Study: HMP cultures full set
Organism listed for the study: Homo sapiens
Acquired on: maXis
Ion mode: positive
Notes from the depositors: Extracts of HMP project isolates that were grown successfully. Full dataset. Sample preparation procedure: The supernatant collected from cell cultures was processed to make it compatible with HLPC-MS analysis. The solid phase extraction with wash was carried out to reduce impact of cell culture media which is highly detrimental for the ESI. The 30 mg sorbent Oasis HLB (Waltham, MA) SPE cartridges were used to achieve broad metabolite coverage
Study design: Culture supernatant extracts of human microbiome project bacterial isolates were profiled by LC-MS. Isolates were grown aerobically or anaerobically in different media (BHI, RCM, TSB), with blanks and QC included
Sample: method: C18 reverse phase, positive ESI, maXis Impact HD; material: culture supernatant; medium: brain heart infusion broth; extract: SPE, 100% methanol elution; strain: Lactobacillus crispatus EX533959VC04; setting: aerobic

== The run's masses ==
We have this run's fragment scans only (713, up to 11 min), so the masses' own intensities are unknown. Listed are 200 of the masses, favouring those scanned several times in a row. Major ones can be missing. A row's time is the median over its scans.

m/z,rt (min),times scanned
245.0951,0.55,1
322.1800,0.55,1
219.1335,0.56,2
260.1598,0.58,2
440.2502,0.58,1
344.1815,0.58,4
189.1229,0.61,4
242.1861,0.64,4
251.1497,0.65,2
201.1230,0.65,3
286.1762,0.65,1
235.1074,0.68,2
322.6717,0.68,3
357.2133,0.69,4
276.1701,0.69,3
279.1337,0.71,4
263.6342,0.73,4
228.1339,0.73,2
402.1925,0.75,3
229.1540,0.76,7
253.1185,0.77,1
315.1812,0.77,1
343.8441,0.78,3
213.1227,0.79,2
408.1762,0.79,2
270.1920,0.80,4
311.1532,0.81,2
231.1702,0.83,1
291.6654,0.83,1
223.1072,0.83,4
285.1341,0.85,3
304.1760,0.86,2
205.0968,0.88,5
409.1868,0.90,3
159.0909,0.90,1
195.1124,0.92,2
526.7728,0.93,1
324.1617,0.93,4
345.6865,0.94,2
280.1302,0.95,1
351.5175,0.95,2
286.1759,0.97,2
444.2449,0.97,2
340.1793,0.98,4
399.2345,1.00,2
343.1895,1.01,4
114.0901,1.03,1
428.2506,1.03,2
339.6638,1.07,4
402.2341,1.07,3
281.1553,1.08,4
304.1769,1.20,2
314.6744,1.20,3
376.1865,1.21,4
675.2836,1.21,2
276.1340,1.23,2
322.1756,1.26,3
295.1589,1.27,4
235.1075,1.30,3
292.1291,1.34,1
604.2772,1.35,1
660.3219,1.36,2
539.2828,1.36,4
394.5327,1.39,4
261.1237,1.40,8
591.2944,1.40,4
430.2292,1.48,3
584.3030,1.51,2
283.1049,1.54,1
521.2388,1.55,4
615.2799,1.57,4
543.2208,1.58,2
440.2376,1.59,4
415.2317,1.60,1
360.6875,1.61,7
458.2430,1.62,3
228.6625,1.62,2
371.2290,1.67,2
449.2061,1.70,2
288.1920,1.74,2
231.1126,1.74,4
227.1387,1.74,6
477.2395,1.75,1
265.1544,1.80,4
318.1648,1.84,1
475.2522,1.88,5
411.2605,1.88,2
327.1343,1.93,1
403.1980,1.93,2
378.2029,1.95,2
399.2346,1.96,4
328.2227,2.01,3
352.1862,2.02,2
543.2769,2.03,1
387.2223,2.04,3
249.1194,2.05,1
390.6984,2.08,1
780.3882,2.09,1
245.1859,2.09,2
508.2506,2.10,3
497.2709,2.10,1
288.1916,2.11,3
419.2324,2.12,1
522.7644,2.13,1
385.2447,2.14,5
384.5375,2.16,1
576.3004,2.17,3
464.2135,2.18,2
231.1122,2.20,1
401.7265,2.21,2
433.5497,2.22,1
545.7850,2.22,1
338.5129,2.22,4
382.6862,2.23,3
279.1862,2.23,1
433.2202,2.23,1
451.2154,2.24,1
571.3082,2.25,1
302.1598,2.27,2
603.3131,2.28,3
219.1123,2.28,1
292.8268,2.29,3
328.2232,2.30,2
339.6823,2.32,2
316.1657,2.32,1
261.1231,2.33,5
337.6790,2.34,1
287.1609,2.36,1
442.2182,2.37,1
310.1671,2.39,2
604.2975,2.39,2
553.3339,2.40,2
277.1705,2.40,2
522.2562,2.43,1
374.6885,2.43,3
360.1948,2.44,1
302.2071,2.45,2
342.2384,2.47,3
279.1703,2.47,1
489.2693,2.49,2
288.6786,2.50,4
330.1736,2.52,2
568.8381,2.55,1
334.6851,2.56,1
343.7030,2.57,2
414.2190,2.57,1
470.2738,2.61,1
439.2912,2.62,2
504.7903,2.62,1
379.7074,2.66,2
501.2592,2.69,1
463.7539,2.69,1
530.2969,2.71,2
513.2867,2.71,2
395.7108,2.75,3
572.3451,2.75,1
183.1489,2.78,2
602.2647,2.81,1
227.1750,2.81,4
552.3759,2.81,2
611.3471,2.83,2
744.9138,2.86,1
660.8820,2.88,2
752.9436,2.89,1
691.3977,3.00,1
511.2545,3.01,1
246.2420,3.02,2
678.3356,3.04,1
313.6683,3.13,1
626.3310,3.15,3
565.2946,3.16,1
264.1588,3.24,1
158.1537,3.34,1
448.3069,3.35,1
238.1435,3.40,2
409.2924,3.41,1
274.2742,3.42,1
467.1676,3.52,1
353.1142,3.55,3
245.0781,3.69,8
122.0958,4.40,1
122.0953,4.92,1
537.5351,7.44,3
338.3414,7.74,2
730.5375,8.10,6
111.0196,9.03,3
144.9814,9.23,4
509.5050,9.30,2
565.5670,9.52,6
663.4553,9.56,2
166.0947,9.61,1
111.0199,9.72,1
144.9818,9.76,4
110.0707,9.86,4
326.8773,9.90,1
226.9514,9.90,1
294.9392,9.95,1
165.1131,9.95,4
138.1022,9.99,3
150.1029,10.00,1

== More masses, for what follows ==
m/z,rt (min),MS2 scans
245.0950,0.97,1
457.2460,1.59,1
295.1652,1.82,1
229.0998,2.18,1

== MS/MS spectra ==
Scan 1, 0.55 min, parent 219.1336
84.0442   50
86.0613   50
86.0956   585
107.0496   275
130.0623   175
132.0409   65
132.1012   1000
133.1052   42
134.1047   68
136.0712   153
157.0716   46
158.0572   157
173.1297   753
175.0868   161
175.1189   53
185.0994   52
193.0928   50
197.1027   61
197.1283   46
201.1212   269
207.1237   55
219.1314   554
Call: Tentatively Serylleucine, CC(C)CC(NC(=O)C(N)CO)C(=O)O or a related isomer (C9H18N2O4, [M+H]+). Confidence 0.57.
Annotated peaks: 219.1314 C9H19N2O4+ precursor | 201.1212 C9H17N2O3+ loss of H2O | 132.1012 C6H14NO2+ loss of C3H5NO2 | 107.0496 C7H7O+ | 86.0956 C5H12N+ loss of C4H7NO4 | 84.0442 C4H6NO+ loss of C5H13NO3

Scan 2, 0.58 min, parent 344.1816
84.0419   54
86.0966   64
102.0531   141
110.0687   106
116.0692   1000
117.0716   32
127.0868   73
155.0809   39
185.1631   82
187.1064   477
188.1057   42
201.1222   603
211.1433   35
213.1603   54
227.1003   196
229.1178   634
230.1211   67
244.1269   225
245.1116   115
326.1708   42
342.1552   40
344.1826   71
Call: Tentatively Val-Glu-Pro, CC(C)C(N)C(=O)NC(CCC(=O)O)C(=O)N1CCCC1C(=O)O or a related isomer (C15H25N3O6, [M+H]+). Confidence 0.61.
Annotated peaks: 344.1826 C15H26N3O6+ precursor | 326.1708 C15H24N3O5+ loss of H2O | 245.1116 C10H17N2O5+ loss of C5H9NO | 244.1269 C10H18N3O4+ loss of C5H8O2 | 229.1178 C10H17N2O4+ loss of C5H9NO2 | 227.1003 C10H15N2O4+ loss of C5H11NO2 | 201.1222 C9H17N2O3+ loss of C6H9NO3 | 188.1057 C12H14NO+ | 187.1064 C8H15N2O3+ loss of C7H11NO3 | 185.1631 C10H21N2O+ loss of C5H5NO5 | 127.0868 C6H11N2O+ | 116.0692 C5H10NO2+ | 102.0531 C4H8NO2+ | 86.0966 C5H12N+

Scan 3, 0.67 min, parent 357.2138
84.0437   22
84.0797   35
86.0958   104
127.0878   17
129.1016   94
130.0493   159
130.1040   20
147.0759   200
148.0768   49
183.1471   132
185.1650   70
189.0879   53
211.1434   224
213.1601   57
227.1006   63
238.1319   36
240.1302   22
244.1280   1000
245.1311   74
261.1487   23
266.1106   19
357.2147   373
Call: Tentatively Ile-Pro-Gln, CCC(C)C(N)C(=O)N1CCCC1C(=O)NC(CCC(N)=O)C(=O)O or a related isomer (C16H28N4O5, [M+H]+). Confidence 0.52.
Annotated peaks: 357.2147 C16H29N4O5+ precursor | 244.1280 C10H18N3O4+ loss of C6H11NO | 227.1006 C10H15N2O4+ loss of C6H14N2O | 211.1434 C11H19N2O2+ loss of C5H10N2O3 | 183.1471 C10H19N2O+ loss of C6H10N2O4 | 147.0759 C5H11N2O3+ | 130.0493 C5H8NO3+ | 129.1016 C6H13N2O+ | 86.0958 C5H12N+
Structure candidates for C16H28N4O5 [M+H]+, most likely first: 0.26 Ile-Pro-Gln, CCC(C)C(N)C(=O)N1CCCC1C(=O)NC(CCC(N)=O)C(=O)O | 0.15 Leu-Pro-Gln, CC(C)CC(N)C(=O)N1CCCC1C(=O)NC(CCC(N)=O)C(=O)O | 0.59 other

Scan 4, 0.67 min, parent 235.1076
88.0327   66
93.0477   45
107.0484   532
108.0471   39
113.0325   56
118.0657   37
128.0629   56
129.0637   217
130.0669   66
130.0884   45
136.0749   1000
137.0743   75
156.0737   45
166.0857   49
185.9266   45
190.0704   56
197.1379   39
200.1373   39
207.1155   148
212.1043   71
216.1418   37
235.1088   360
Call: Tentatively cyclo(L-Tyr-Ala), CC1NC(=O)C(Cc2ccc(O)cc2)NC1=O or a related isomer (C12H14N2O3, [M+H]+). A better scan would help confirm this. Confidence 0.66.
Annotated peaks: 166.0857 C9H12NO2+ loss of C3H3NO | 136.0749 C8H10NO+ loss of C4H5NO2 | 129.0637 C5H9N2O2+ loss of C7H6O | 113.0325 C4H5N2O2+ loss of C8H10O | 107.0484 C7H7O+ loss of C5H8N2O2

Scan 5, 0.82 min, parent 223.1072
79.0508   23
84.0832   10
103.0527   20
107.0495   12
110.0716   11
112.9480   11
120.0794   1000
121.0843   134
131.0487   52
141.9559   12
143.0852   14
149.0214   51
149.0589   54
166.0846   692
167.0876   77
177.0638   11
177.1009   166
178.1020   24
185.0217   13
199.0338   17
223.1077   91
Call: Glycyl-L-phenylalanine, C11H14N2O3, [M+H]+, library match (level 2). SMILES C(Cc1ccccc1)(NC(=O)CN)C(=O)O.
Annotated peaks: 223.1077 C11H15N2O3+ precursor | 177.1009 C10H13N2O+ loss of CH2O2 | 166.0846 C9H12NO2+ (piece *NC(Cc1ccccc1)C(=O)O) | 149.0589 C9H9O2+ (piece *C(Cc1ccccc1)C(=O)O) | 131.0487 C9H7O+ loss of C2H8N2O2 | 103.0527 C8H7+ loss of C3H8N2O3

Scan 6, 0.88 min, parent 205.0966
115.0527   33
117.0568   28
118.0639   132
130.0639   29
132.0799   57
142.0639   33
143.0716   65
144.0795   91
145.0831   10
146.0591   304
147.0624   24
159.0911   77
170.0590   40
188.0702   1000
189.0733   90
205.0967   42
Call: [M+H]+, C11H12N2O2, c12ccccc1[nH]cc2CC(N)C(=O)O, Tryptophan [level 2] Ambiguous: O=C(O)CNCc1c[nH]c2ccccc12 fits too.
Annotated peaks: 205.0967 C11H13N2O2+ precursor | 188.0702 C11H10NO2+ loss of NH3 | 170.0590 C11H8NO+ loss of H2O + NH3 | 159.0911 C10H11N2+ loss of CH2O2 | 146.0591 C9H8NO+ loss of C2H5NO | 144.0795 C10H10N+ loss of CH3NO2 | 142.0639 C10H8N+ loss of CH5NO2 | 132.0799 C9H10N+ loss of C2H3NO2 | 130.0639 C9H8N+ loss of C2H5NO2 | 118.0639 C8H8N+ loss of C3H5NO2 | 115.0527 C9H7+ loss of C2H6N2O2

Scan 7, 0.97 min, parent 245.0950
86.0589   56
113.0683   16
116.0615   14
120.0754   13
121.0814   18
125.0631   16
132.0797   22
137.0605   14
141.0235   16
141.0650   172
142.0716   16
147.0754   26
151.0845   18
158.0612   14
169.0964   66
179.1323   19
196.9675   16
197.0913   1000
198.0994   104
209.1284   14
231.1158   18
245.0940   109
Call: Tentatively CSCCC1NC(=O)C2CC(O)CN2C1=O or a related isomer (C10H16N2O3S, [M+H]+). Confidence 0.59.
Annotated peaks: 245.0940 C10H17N2O3S+ precursor | 198.0994 C9H14N2O3+• | 197.0913 C9H13N2O3+ loss of CH4S | 169.0964 C8H13N2O2+ loss of C2H4OS | 141.0650 C6H9N2O2+ loss of C4H8OS | 86.0589 C4H8NO+ loss of C6H9NO2S

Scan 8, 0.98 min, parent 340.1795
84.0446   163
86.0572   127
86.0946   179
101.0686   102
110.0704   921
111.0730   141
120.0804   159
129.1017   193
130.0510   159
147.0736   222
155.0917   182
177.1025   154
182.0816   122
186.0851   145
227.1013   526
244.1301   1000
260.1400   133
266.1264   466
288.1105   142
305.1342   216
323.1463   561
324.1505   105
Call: Likely Alogliptin, Cn1c(=O)cc(N2CCCC(N)C2)n(Cc2ccccc2C#N)c1=O or a close isomer (C18H21N5O2, [M+H]+). A better scan would help confirm this. Confidence 0.73.
Annotated peaks: 323.1463 C18H19N4O2+ loss of NH3 | 266.1264 C16H16N3O+ loss of C2H6N2O | 182.0816 C12H10N2+• | 155.0917 C6H11N4O+ loss of C12H11NO | 130.0510 C8H6N2+• | 129.1017 C6H13N2O+ | 110.0704 C5H8N3+ | 86.0946 C5H12N+ | 84.0446 C4H6NO+
Structure candidates for C18H21N5O2 [M+H]+, most likely first: 0.40 Alogliptin, Cn1c(=O)cc(N2CCCC(N)C2)n(Cc2ccccc2C#N)c1=O | 0.60 other

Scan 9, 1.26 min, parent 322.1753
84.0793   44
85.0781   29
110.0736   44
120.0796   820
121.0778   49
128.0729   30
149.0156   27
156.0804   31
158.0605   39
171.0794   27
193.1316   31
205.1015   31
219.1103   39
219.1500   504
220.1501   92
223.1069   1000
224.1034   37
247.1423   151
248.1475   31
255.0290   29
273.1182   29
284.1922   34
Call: Likely Val-Phe-Gly, CC(C)C(N)C(=O)NC(Cc1ccccc1)C(=O)NCC(=O)O or a close isomer (C16H23N3O4, [M+H]+). Confidence 0.76. Class: Polypeptides.
Annotated peaks: 247.1423 C14H19N2O2+ loss of C2H5NO2 | 223.1069 C11H15N2O3+ loss of C5H9NO | 84.0793 C5H10N+

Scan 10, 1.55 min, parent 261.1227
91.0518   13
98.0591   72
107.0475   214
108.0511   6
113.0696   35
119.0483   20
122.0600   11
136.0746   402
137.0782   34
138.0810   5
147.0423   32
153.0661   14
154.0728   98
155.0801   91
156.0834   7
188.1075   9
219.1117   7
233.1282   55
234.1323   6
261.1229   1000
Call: Neutral formula C14H16N2O3 ([M+H]+); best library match cyclo(tyrosyl-prolyl), SMILES C1CC2C(O)=NC(Cc3ccc(O)cc3)C(=O)N2C1.
Annotated peaks: 261.1229 C14H17N2O3+ precursor | 233.1282 C13H17N2O2+ loss of CO | 155.0801 C7H11N2O2+ (piece *C1N=C(O)C2CCCN2C1=O) | 154.0728 C7H10N2O2+• | 147.0423 C9H7O2+ loss of C5H10N2O | 136.0746 C8H10NO+ tyrosine immonium | 119.0483 C8H7O+ loss of C6H10N2O2 | 113.0696 C5H9N2O+ loss of C9H8O2 | 107.0475 C7H7O+ hydroxybenzyl | 98.0591 C5H8NO+ loss of C9H9NO2

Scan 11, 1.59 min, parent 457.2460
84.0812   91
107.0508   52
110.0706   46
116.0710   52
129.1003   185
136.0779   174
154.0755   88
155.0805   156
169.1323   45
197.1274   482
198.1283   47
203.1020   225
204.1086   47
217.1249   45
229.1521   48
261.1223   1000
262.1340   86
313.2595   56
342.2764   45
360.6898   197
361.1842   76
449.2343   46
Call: Tentatively Mabetailiamide, CC(C)C1NC(=O)C2CCCN2C(=O)C(Cc2ccc(O)cc2)NC(=O)C2CCCN2C1=O or a related isomer (C24H32N4O5, [M+H]+). Confidence 0.51.
Annotated peaks: 361.1842 C18H25N4O4+ loss of C6H8O | 313.2595 C21H33N2+ loss of C3N2O5 | 261.1223 C14H17N2O3+ loss of C10H16N2O2 | 229.1521 C11H21N2O3+ | 203.1020 C8H15N2O4+ | 197.1274 C10H17N2O2+ | 169.1323 C9H17N2O+ | 155.0805 C7H11N2O2+ | 129.1003 C6H13N2O+ | 110.0706 C5H8N3+ | 84.0812 C5H10N+

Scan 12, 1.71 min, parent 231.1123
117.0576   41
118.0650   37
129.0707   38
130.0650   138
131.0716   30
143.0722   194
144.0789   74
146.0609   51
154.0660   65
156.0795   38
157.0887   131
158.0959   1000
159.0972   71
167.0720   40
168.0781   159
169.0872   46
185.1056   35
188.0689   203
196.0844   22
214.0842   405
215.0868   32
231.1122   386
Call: Level 2: Tetrahydroharman-3-carboxylic acid | C13H14N2O2 | [M+H]+ | O=C(O)C1Cc2c([nH]c3ccccc23)C(C)N1.
Annotated peaks: 231.1122 C13H15N2O2+ precursor | 214.0842 C13H12NO2+ loss of NH3 | 188.0689 C11H10NO2+ loss of C2H5N | 185.1056 C12H13N2+ loss of CH2O2 | 158.0959 C11H12N+ loss of C2H3NO2 | 156.0795 C11H10N+ loss of C2H5NO2 | 144.0789 C10H10N+ loss of C3H5NO2 | 143.0722 C10H9N+• | 130.0650 C9H8N+ indolylmethyl (quinolinium) | 118.0650 C8H8N+ loss of C5H7NO2

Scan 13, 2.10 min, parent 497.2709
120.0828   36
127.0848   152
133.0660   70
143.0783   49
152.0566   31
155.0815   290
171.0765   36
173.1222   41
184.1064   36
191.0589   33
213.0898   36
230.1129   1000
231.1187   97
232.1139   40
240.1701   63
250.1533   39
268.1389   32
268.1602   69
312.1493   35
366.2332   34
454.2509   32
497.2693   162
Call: Tentatively CCC(C)C(NC(=O)C1CCCN1C(=O)CN)C(=O)N1CCCC1C(=O)NC(CC(N)=O)C(=O)O or a related isomer (C22H36N6O7, [M+H]+). Confidence 0.52. Class: Polypeptides.
Annotated peaks: 497.2693 C22H37N6O7+ precursor | 268.1602 C8H22N5O5+ | 155.0815 C7H11N2O2+ | 127.0848 C6H11N2O+

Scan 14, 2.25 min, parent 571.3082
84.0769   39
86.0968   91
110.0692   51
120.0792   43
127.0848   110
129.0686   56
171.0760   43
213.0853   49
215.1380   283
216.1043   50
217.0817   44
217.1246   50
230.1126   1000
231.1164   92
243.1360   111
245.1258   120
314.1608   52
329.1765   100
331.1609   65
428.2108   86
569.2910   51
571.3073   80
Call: Tentatively CCC(C)C(NC(=O)C(N)CCC(=O)O)C(=O)NC(C(=O)N1CCCC1C(=O)NC(CC(N)=O)C(=O)O)C(C)C or a related isomer (C25H42N6O9, [M+H]+). Confidence 0.51.
Annotated peaks: 571.3073 C25H43N6O9+ precursor | 428.2108 C18H30N5O7+ loss of C7H13NO2 | 245.1258 C14H17N2O2+ | 243.1360 C16H19O2+ | 230.1126 C9H16N3O4+ | 215.1380 C10H19N2O3+ | 171.0760 C7H11N2O3+ | 129.0686 C10H9+ | 127.0848 C6H11N2O+ | 110.0692 C5H8N3+ | 86.0968 C5H12N+
Structure candidates for C25H42N6O9 [M+H]+, most likely first: 0.13 CCC(C)C(NC(=O)C(N)CCC(=O)O)C(=O)NC(C(=O)N1CCCC1C(=O)NC(CC(N)=O)C(=O)O)C(C)C | 0.87 other

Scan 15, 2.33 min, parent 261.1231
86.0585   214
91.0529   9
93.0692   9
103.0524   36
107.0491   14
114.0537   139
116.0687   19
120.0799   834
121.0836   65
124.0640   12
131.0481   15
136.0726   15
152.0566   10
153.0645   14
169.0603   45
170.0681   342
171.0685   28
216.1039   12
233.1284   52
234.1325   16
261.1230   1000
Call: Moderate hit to cyclo(Phe-4-Hyp), O=C1NC(Cc2ccccc2)C(=O)N2CC(O)CC12; C14H16N2O3 as [M+H]+. The formula is firmer than the structure.
Annotated peaks: 261.1230 C14H17N2O3+ precursor | 233.1284 C13H17N2O2+ loss of CO | 170.0681 C7H10N2O3+• | 131.0481 C9H7O+ loss of C5H10N2O2 | 114.0537 C5H8NO2+ loss of C9H9NO | 103.0524 C8H7+ loss of C6H10N2O3

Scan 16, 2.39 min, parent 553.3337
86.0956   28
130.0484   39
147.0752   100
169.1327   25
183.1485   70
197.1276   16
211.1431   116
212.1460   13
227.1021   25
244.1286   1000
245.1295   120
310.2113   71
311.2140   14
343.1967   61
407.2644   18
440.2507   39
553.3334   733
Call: Tentatively CC(C)CC(N)C(=O)N1CCCC1C(=O)NC(C(=O)N1CCCC1C(=O)NC(CCC(N)=O)C(=O)O)C(C)C or a related isomer (C26H44N6O7, [M+H]+). Confidence 0.54.
Annotated peaks: 553.3334 C26H45N6O7+ precursor | 310.2113 C16H28N3O3+ | 211.1431 C11H19N2O2+ | 183.1485 C10H19N2O+ | 147.0752 C5H11N2O3+

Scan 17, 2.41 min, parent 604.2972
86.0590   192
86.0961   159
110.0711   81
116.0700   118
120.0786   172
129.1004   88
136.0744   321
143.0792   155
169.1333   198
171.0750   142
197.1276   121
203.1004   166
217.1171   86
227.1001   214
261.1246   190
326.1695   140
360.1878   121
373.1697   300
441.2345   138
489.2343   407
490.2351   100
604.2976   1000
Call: Tentatively beta-casochemotide-1, CC(C)C(NC(=O)C1CCCN1C(=O)C(N)Cc1ccc(O)cc1)C(=O)NC(CCC(=O)O)C(=O)N1CCCC1C(=O)O or a related isomer (C29H41N5O9, [M+H]+). Confidence 0.52.
Annotated peaks: 604.2976 C29H42N5O9+ precursor | 441.2345 C25H33N2O5+ loss of C4H9N3O4 | 373.1697 C15H25N4O7+ | 326.1695 C15H24N3O5+ | 261.1246 C19H17O+ | 227.1001 C10H15N2O4+ | 217.1171 C9H17N2O4+ | 203.1004 C8H15N2O4+ | 197.1276 C10H17N2O2+ | 171.0750 C7H11N2O3+ | 169.1333 C9H17N2O+ | 136.0744 C8H10NO+ | 129.1004 C6H13N2O+ | 116.0700 C5H10NO2+ | 110.0711 C5H8N3+ | 86.0961 C5H12N+ | 86.0590 C4H8NO+

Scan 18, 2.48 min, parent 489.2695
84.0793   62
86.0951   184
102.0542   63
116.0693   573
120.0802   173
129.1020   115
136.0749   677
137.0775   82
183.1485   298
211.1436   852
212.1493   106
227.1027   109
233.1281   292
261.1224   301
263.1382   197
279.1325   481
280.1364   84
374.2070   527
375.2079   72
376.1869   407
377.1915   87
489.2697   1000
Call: Tentatively CC(C)CC(N)C(=O)N1CCCC1C(=O)NC(Cc1ccc(O)cc1)C(=O)N1CCCC1C(=O)O or a related isomer (C25H36N4O6, [M+H]+). Confidence 0.52.
Annotated peaks: 489.2697 C25H37N4O6+ precursor | 376.1869 C24H26NO3+ | 279.1325 C14H19N2O4+ | 263.1382 C14H19N2O3+ | 261.1224 C14H17N2O3+ | 233.1281 C13H17N2O2+ | 227.1027 C10H15N2O4+ | 211.1436 C11H19N2O2+ | 183.1485 C10H19N2O+ | 136.0749 C8H10NO+ | 129.1020 C6H13N2O+ | 116.0693 C5H10NO2+ | 102.0542 C4H8NO2+ | 86.0951 C5H12N+ | 84.0793 C5H10N+
Structure candidates for C25H36N4O6 [M+H]+, most likely first: 0.21 CC(C)CC(N)C(=O)N1CCCC1C(=O)NC(Cc1ccc(O)cc1)C(=O)N1CCCC1C(=O)O | 0.04 CCC(C)C(N)C(=O)N1CCCC1C(=O)NC(Cc1ccc(O)cc1)C(=O)N1CCCC1C(=O)O (in silico) | 0.75 other

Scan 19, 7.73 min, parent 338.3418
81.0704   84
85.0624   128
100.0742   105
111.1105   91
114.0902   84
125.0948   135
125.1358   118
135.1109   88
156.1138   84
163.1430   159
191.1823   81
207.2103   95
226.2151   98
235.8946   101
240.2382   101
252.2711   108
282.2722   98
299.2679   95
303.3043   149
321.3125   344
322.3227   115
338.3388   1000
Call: Probably FA 22:1 amide, C22H43NO, as [M+H]+.

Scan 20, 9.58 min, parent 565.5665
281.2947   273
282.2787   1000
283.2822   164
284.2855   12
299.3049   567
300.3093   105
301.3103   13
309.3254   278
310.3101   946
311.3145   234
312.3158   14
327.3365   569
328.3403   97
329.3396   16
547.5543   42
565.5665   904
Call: Likely N-[2-(hexadecanoylamino)ethyl]octadecanamide, CCCCCCCCCCCCCCCCCC(=O)NCCNC(=O)CCCCCCCCCCCCCCC or a close isomer (C36H72N2O2, [M+H]+). Confidence 0.73. Class: Fatty Acyls.
Annotated peaks: 565.5665 C36H73N2O2+ precursor | 547.5543 C36H71N2O+ loss of H2O | 327.3365 C20H43N2O+ | 310.3101 C20H40NO+ | 309.3254 C20H41N2+ | 299.3049 C18H39N2O+ | 282.2787 C18H36NO+ | 281.2947 C18H37N2+

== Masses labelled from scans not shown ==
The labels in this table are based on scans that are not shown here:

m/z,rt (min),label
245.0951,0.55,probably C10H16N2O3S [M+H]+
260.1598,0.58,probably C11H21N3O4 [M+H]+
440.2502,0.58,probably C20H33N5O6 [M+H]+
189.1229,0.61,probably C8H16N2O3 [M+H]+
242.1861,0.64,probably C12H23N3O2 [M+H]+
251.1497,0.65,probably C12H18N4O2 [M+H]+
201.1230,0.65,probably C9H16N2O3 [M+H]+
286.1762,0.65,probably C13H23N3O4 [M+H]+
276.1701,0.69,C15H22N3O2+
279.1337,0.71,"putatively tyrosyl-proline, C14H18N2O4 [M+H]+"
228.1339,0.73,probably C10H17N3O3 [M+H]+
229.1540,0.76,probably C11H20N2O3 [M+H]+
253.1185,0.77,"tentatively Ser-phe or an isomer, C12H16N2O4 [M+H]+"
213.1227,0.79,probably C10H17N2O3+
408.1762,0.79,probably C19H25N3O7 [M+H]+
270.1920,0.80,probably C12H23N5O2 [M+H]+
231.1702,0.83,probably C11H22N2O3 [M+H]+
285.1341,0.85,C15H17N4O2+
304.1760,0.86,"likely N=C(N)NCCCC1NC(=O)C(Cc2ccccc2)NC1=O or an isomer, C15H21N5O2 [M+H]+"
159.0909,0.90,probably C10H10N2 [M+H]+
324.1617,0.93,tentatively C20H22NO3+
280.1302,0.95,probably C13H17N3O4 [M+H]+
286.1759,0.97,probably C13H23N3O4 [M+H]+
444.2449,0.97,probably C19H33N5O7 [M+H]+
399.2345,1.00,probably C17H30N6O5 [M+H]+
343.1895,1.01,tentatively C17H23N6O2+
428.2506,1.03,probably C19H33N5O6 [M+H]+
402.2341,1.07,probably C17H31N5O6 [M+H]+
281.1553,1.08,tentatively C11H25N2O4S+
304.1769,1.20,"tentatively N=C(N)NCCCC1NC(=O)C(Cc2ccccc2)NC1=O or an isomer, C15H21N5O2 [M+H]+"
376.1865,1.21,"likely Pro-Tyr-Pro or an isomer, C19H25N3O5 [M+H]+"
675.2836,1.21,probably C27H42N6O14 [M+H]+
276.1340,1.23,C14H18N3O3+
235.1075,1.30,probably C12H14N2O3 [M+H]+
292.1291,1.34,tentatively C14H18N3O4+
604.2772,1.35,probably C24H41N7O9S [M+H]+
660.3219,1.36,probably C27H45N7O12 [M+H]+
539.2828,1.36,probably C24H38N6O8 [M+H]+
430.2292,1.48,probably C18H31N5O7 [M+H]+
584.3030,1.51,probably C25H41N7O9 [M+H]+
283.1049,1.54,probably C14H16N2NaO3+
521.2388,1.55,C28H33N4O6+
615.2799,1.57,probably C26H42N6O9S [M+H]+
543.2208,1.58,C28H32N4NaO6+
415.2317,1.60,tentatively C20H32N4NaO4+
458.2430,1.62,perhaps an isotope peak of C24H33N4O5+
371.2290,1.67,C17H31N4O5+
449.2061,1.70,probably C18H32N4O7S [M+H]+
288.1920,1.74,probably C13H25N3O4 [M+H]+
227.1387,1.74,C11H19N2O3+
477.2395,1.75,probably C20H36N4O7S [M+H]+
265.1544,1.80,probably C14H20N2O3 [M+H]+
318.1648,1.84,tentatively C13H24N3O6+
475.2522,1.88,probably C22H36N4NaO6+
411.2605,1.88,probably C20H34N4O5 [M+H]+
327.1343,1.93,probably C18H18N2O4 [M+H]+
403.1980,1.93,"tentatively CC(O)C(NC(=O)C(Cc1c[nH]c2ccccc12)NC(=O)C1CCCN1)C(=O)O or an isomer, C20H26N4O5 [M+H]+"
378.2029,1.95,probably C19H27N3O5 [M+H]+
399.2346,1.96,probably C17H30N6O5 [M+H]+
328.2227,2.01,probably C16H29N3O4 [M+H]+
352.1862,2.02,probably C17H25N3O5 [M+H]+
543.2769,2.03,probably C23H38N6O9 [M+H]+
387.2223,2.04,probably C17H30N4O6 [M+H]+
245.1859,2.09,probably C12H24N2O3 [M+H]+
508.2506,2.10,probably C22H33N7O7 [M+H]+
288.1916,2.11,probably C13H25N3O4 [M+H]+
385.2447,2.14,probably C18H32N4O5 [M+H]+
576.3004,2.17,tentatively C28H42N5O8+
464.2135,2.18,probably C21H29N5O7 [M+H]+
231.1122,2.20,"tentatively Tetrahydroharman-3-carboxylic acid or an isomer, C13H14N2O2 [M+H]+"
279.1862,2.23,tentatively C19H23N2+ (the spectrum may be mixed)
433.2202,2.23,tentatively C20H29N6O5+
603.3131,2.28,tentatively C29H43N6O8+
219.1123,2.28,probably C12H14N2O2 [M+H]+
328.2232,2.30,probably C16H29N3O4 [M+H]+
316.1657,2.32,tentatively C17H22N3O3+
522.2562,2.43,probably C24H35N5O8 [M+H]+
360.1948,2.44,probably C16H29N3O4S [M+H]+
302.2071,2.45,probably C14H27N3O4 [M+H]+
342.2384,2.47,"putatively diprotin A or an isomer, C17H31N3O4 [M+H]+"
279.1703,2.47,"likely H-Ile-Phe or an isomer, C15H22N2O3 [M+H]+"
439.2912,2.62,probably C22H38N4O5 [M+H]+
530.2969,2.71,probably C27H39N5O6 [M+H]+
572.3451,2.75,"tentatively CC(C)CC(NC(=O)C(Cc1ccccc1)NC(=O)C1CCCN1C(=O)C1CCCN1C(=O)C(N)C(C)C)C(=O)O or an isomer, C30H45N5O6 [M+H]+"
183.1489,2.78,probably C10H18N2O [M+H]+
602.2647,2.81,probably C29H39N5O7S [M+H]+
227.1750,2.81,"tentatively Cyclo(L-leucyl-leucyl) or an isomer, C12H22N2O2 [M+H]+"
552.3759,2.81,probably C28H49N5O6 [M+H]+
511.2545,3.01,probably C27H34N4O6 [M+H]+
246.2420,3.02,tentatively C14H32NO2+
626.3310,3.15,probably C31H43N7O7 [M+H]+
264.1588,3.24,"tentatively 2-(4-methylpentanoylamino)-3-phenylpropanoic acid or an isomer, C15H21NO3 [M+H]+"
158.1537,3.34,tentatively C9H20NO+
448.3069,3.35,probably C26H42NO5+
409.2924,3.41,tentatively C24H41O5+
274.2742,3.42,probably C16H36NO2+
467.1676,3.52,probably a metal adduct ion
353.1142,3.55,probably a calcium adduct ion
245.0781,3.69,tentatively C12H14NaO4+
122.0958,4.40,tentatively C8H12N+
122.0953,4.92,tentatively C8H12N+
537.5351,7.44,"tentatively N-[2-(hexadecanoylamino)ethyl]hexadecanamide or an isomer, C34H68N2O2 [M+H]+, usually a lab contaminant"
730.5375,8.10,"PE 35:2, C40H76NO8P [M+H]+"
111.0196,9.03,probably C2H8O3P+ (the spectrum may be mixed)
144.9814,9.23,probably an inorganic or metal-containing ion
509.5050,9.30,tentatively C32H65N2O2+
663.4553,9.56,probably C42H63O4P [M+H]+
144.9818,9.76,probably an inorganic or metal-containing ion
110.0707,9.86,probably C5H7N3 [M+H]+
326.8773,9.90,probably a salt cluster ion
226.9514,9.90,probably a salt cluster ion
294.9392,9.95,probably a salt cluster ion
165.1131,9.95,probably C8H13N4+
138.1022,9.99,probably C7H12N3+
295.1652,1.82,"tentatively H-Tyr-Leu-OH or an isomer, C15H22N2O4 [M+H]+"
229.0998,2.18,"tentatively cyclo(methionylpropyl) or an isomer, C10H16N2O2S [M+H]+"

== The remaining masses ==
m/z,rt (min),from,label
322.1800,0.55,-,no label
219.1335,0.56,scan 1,"tentatively Serylleucine or an isomer, C9H18N2O4 [M+H]+"
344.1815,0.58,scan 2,"tentatively Val-Glu-Pro or an isomer, C15H25N3O6 [M+H]+"
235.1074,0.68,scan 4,"tentatively cyclo(L-Tyr-Ala) or an isomer, C12H14N2O3 [M+H]+"
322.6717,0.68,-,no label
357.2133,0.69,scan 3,"tentatively Ile-Pro-Gln or an isomer, C16H28N4O5 [M+H]+"
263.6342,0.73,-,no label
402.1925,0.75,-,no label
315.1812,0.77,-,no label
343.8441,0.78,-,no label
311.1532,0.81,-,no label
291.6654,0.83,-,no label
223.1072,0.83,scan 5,"putatively Glycyl-L-phenylalanine, C11H14N2O3 [M+H]+"
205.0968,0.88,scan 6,"putatively Tryptophan or an isomer, C11H12N2O2 [M+H]+"
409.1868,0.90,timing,probably [2M+H]+ of the molecule that gives 205.0968 (putatively Tryptophan or an isomer)
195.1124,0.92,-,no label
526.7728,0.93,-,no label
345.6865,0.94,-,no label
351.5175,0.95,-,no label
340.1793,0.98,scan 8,"likely Alogliptin or an isomer, C18H21N5O2 [M+H]+"
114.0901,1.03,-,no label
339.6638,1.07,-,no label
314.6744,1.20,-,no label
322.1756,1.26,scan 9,"likely Val-Phe-Gly or an isomer, C16H23N3O4 [M+H]+"
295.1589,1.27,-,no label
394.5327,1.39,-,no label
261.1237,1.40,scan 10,"putatively cyclo(tyrosyl-prolyl), C14H16N2O3 [M+H]+"
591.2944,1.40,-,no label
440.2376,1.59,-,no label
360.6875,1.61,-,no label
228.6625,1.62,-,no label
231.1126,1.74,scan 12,"putatively Tetrahydroharman-3-carboxylic acid, C13H14N2O2 [M+H]+"
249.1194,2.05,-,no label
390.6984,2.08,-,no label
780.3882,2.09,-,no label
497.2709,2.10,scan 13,"tentatively CCC(C)C(NC(=O)C1CCCN1C(=O)CN)C(=O)N1CCCC1C(=O)NC(CC(N)=O)C(=O)O or an isomer, C22H36N6O7 [M+H]+"
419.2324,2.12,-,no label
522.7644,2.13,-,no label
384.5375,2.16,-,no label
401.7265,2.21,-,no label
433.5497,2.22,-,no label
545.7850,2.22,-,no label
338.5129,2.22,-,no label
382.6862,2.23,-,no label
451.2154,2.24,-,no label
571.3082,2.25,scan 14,"tentatively CCC(C)C(NC(=O)C(N)CCC(=O)O)C(=O)NC(C(=O)N1CCCC1C(=O)NC(CC(N)=O)C(=O)O)C(C)C or an isomer, C25H42N6O9 [M+H]+"
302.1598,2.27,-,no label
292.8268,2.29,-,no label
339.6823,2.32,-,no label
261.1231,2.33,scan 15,"tentatively cyclo(Phe-4-Hyp) or an isomer, C14H16N2O3 [M+H]+"
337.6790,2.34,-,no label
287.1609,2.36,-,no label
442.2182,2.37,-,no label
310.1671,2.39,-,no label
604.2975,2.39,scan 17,"tentatively beta-casochemotide-1 or an isomer, C29H41N5O9 [M+H]+"
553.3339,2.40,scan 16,"tentatively CC(C)CC(N)C(=O)N1CCCC1C(=O)NC(C(=O)N1CCCC1C(=O)NC(CCC(N)=O)C(=O)O)C(C)C or an isomer, C26H44N6O7 [M+H]+"
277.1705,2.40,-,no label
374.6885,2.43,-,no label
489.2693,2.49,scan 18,"tentatively CC(C)CC(N)C(=O)N1CCCC1C(=O)NC(Cc1ccc(O)cc1)C(=O)N1CCCC1C(=O)O or an isomer, C25H36N4O6 [M+H]+"
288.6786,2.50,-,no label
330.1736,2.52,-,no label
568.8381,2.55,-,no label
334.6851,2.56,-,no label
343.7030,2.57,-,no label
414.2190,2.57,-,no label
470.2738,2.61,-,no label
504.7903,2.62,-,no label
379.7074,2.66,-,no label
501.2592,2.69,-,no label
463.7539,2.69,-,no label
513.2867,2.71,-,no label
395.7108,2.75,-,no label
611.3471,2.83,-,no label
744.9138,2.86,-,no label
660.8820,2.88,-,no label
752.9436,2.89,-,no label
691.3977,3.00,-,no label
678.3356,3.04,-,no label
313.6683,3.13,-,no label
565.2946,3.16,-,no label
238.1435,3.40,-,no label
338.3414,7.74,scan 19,"likely FA 22:1 amide, C22H43NO [M+H]+, usually a lab contaminant"
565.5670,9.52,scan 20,"likely N-[2-(hexadecanoylamino)ethyl]octadecanamide or an isomer, C36H72N2O2 [M+H]+, usually a lab contaminant"
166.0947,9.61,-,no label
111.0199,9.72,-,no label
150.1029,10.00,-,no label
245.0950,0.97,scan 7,"tentatively CSCCC1NC(=O)C2CC(O)CN2C1=O or an isomer, C10H16N2O3S [M+H]+"
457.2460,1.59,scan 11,"tentatively Mabetailiamide or an isomer, C24H32N4O5 [M+H]+"

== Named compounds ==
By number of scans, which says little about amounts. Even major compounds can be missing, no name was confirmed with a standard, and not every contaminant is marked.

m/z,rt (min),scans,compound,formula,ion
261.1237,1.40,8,putatively cyclo(tyrosyl-prolyl),C14H16N2O3,[M+H]+
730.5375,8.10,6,PE 35:2,C40H76NO8P,[M+H]+
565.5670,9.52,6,"likely N-[2-(hexadecanoylamino)ethyl]octadecanamide or an isomer, usually a lab contaminant",C36H72N2O2,[M+H]+
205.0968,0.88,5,putatively Tryptophan or an isomer,C11H12N2O2,[M+H]+
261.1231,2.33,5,tentatively cyclo(Phe-4-Hyp) or an isomer,C14H16N2O3,[M+H]+
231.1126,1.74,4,putatively Tetrahydroharman-3-carboxylic acid,C13H14N2O2,[M+H]+
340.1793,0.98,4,likely Alogliptin or an isomer,C18H21N5O2,[M+H]+
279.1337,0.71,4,putatively tyrosyl-proline,C14H18N2O4,[M+H]+
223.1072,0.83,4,putatively Glycyl-L-phenylalanine,C11H14N2O3,[M+H]+
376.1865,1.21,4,likely Pro-Tyr-Pro or an isomer,C19H25N3O5,[M+H]+
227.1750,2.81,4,tentatively Cyclo(L-leucyl-leucyl) or an isomer,C12H22N2O2,[M+H]+
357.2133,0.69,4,tentatively Ile-Pro-Gln or an isomer,C16H28N4O5,[M+H]+
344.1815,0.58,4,tentatively Val-Glu-Pro or an isomer,C15H25N3O6,[M+H]+
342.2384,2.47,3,putatively diprotin A or an isomer,C17H31N3O4,[M+H]+
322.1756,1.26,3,likely Val-Phe-Gly or an isomer,C16H23N3O4,[M+H]+
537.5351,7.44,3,"tentatively N-[2-(hexadecanoylamino)ethyl]hexadecanamide or an isomer, usually a lab contaminant",C34H68N2O2,[M+H]+
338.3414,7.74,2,"likely FA 22:1 amide, usually a lab contaminant",C22H43NO,[M+H]+
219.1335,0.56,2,tentatively Serylleucine or an isomer,C9H18N2O4,[M+H]+
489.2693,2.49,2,tentatively CC(C)CC(N)C(=O)N1CCCC1C(=O)NC(Cc1ccc(O)cc1)C(=O)N1CCCC1C(=O)O or an isomer,C25H36N4O6,[M+H]+
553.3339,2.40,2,tentatively CC(C)CC(N)C(=O)N1CCCC1C(=O)NC(C(=O)N1CCCC1C(=O)NC(CCC(N)=O)C(=O)O)C(C)C or an isomer,C26H44N6O7,[M+H]+
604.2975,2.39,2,tentatively beta-casochemotide-1 or an isomer,C29H41N5O9,[M+H]+
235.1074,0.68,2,tentatively cyclo(L-Tyr-Ala) or an isomer,C12H14N2O3,[M+H]+
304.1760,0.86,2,likely N=C(N)NCCCC1NC(=O)C(Cc2ccccc2)NC1=O or an isomer,C15H21N5O2,[M+H]+
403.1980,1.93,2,tentatively CC(O)C(NC(=O)C(Cc1c[nH]c2ccccc12)NC(=O)C1CCCN1)C(=O)O or an isomer,C20H26N4O5,[M+H]+
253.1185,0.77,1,tentatively Ser-phe or an isomer,C12H16N2O4,[M+H]+
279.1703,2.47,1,likely H-Ile-Phe or an isomer,C15H22N2O3,[M+H]+
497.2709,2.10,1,tentatively CCC(C)C(NC(=O)C1CCCN1C(=O)CN)C(=O)N1CCCC1C(=O)NC(CC(N)=O)C(=O)O or an isomer,C22H36N6O7,[M+H]+
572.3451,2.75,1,tentatively CC(C)CC(NC(=O)C(Cc1ccccc1)NC(=O)C1CCCN1C(=O)C1CCCN1C(=O)C(N)C(C)C)C(=O)O or an isomer,C30H45N5O6,[M+H]+
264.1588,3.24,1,tentatively 2-(4-methylpentanoylamino)-3-phenylpropanoic acid or an isomer,C15H21NO3,[M+H]+
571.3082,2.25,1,tentatively CCC(C)C(NC(=O)C(N)CCC(=O)O)C(=O)NC(C(=O)N1CCCC1C(=O)NC(CC(N)=O)C(=O)O)C(C)C or an isomer,C25H42N6O9,[M+H]+
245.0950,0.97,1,tentatively CSCCC1NC(=O)C2CC(O)CN2C1=O or an isomer,C10H16N2O3S,[M+H]+
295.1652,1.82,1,tentatively H-Tyr-Leu-OH or an isomer,C15H22N2O4,[M+H]+
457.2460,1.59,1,tentatively Mabetailiamide or an isomer,C24H32N4O5,[M+H]+
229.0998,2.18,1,tentatively cyclo(methionylpropyl) or an isomer,C10H16N2O2S,[M+H]+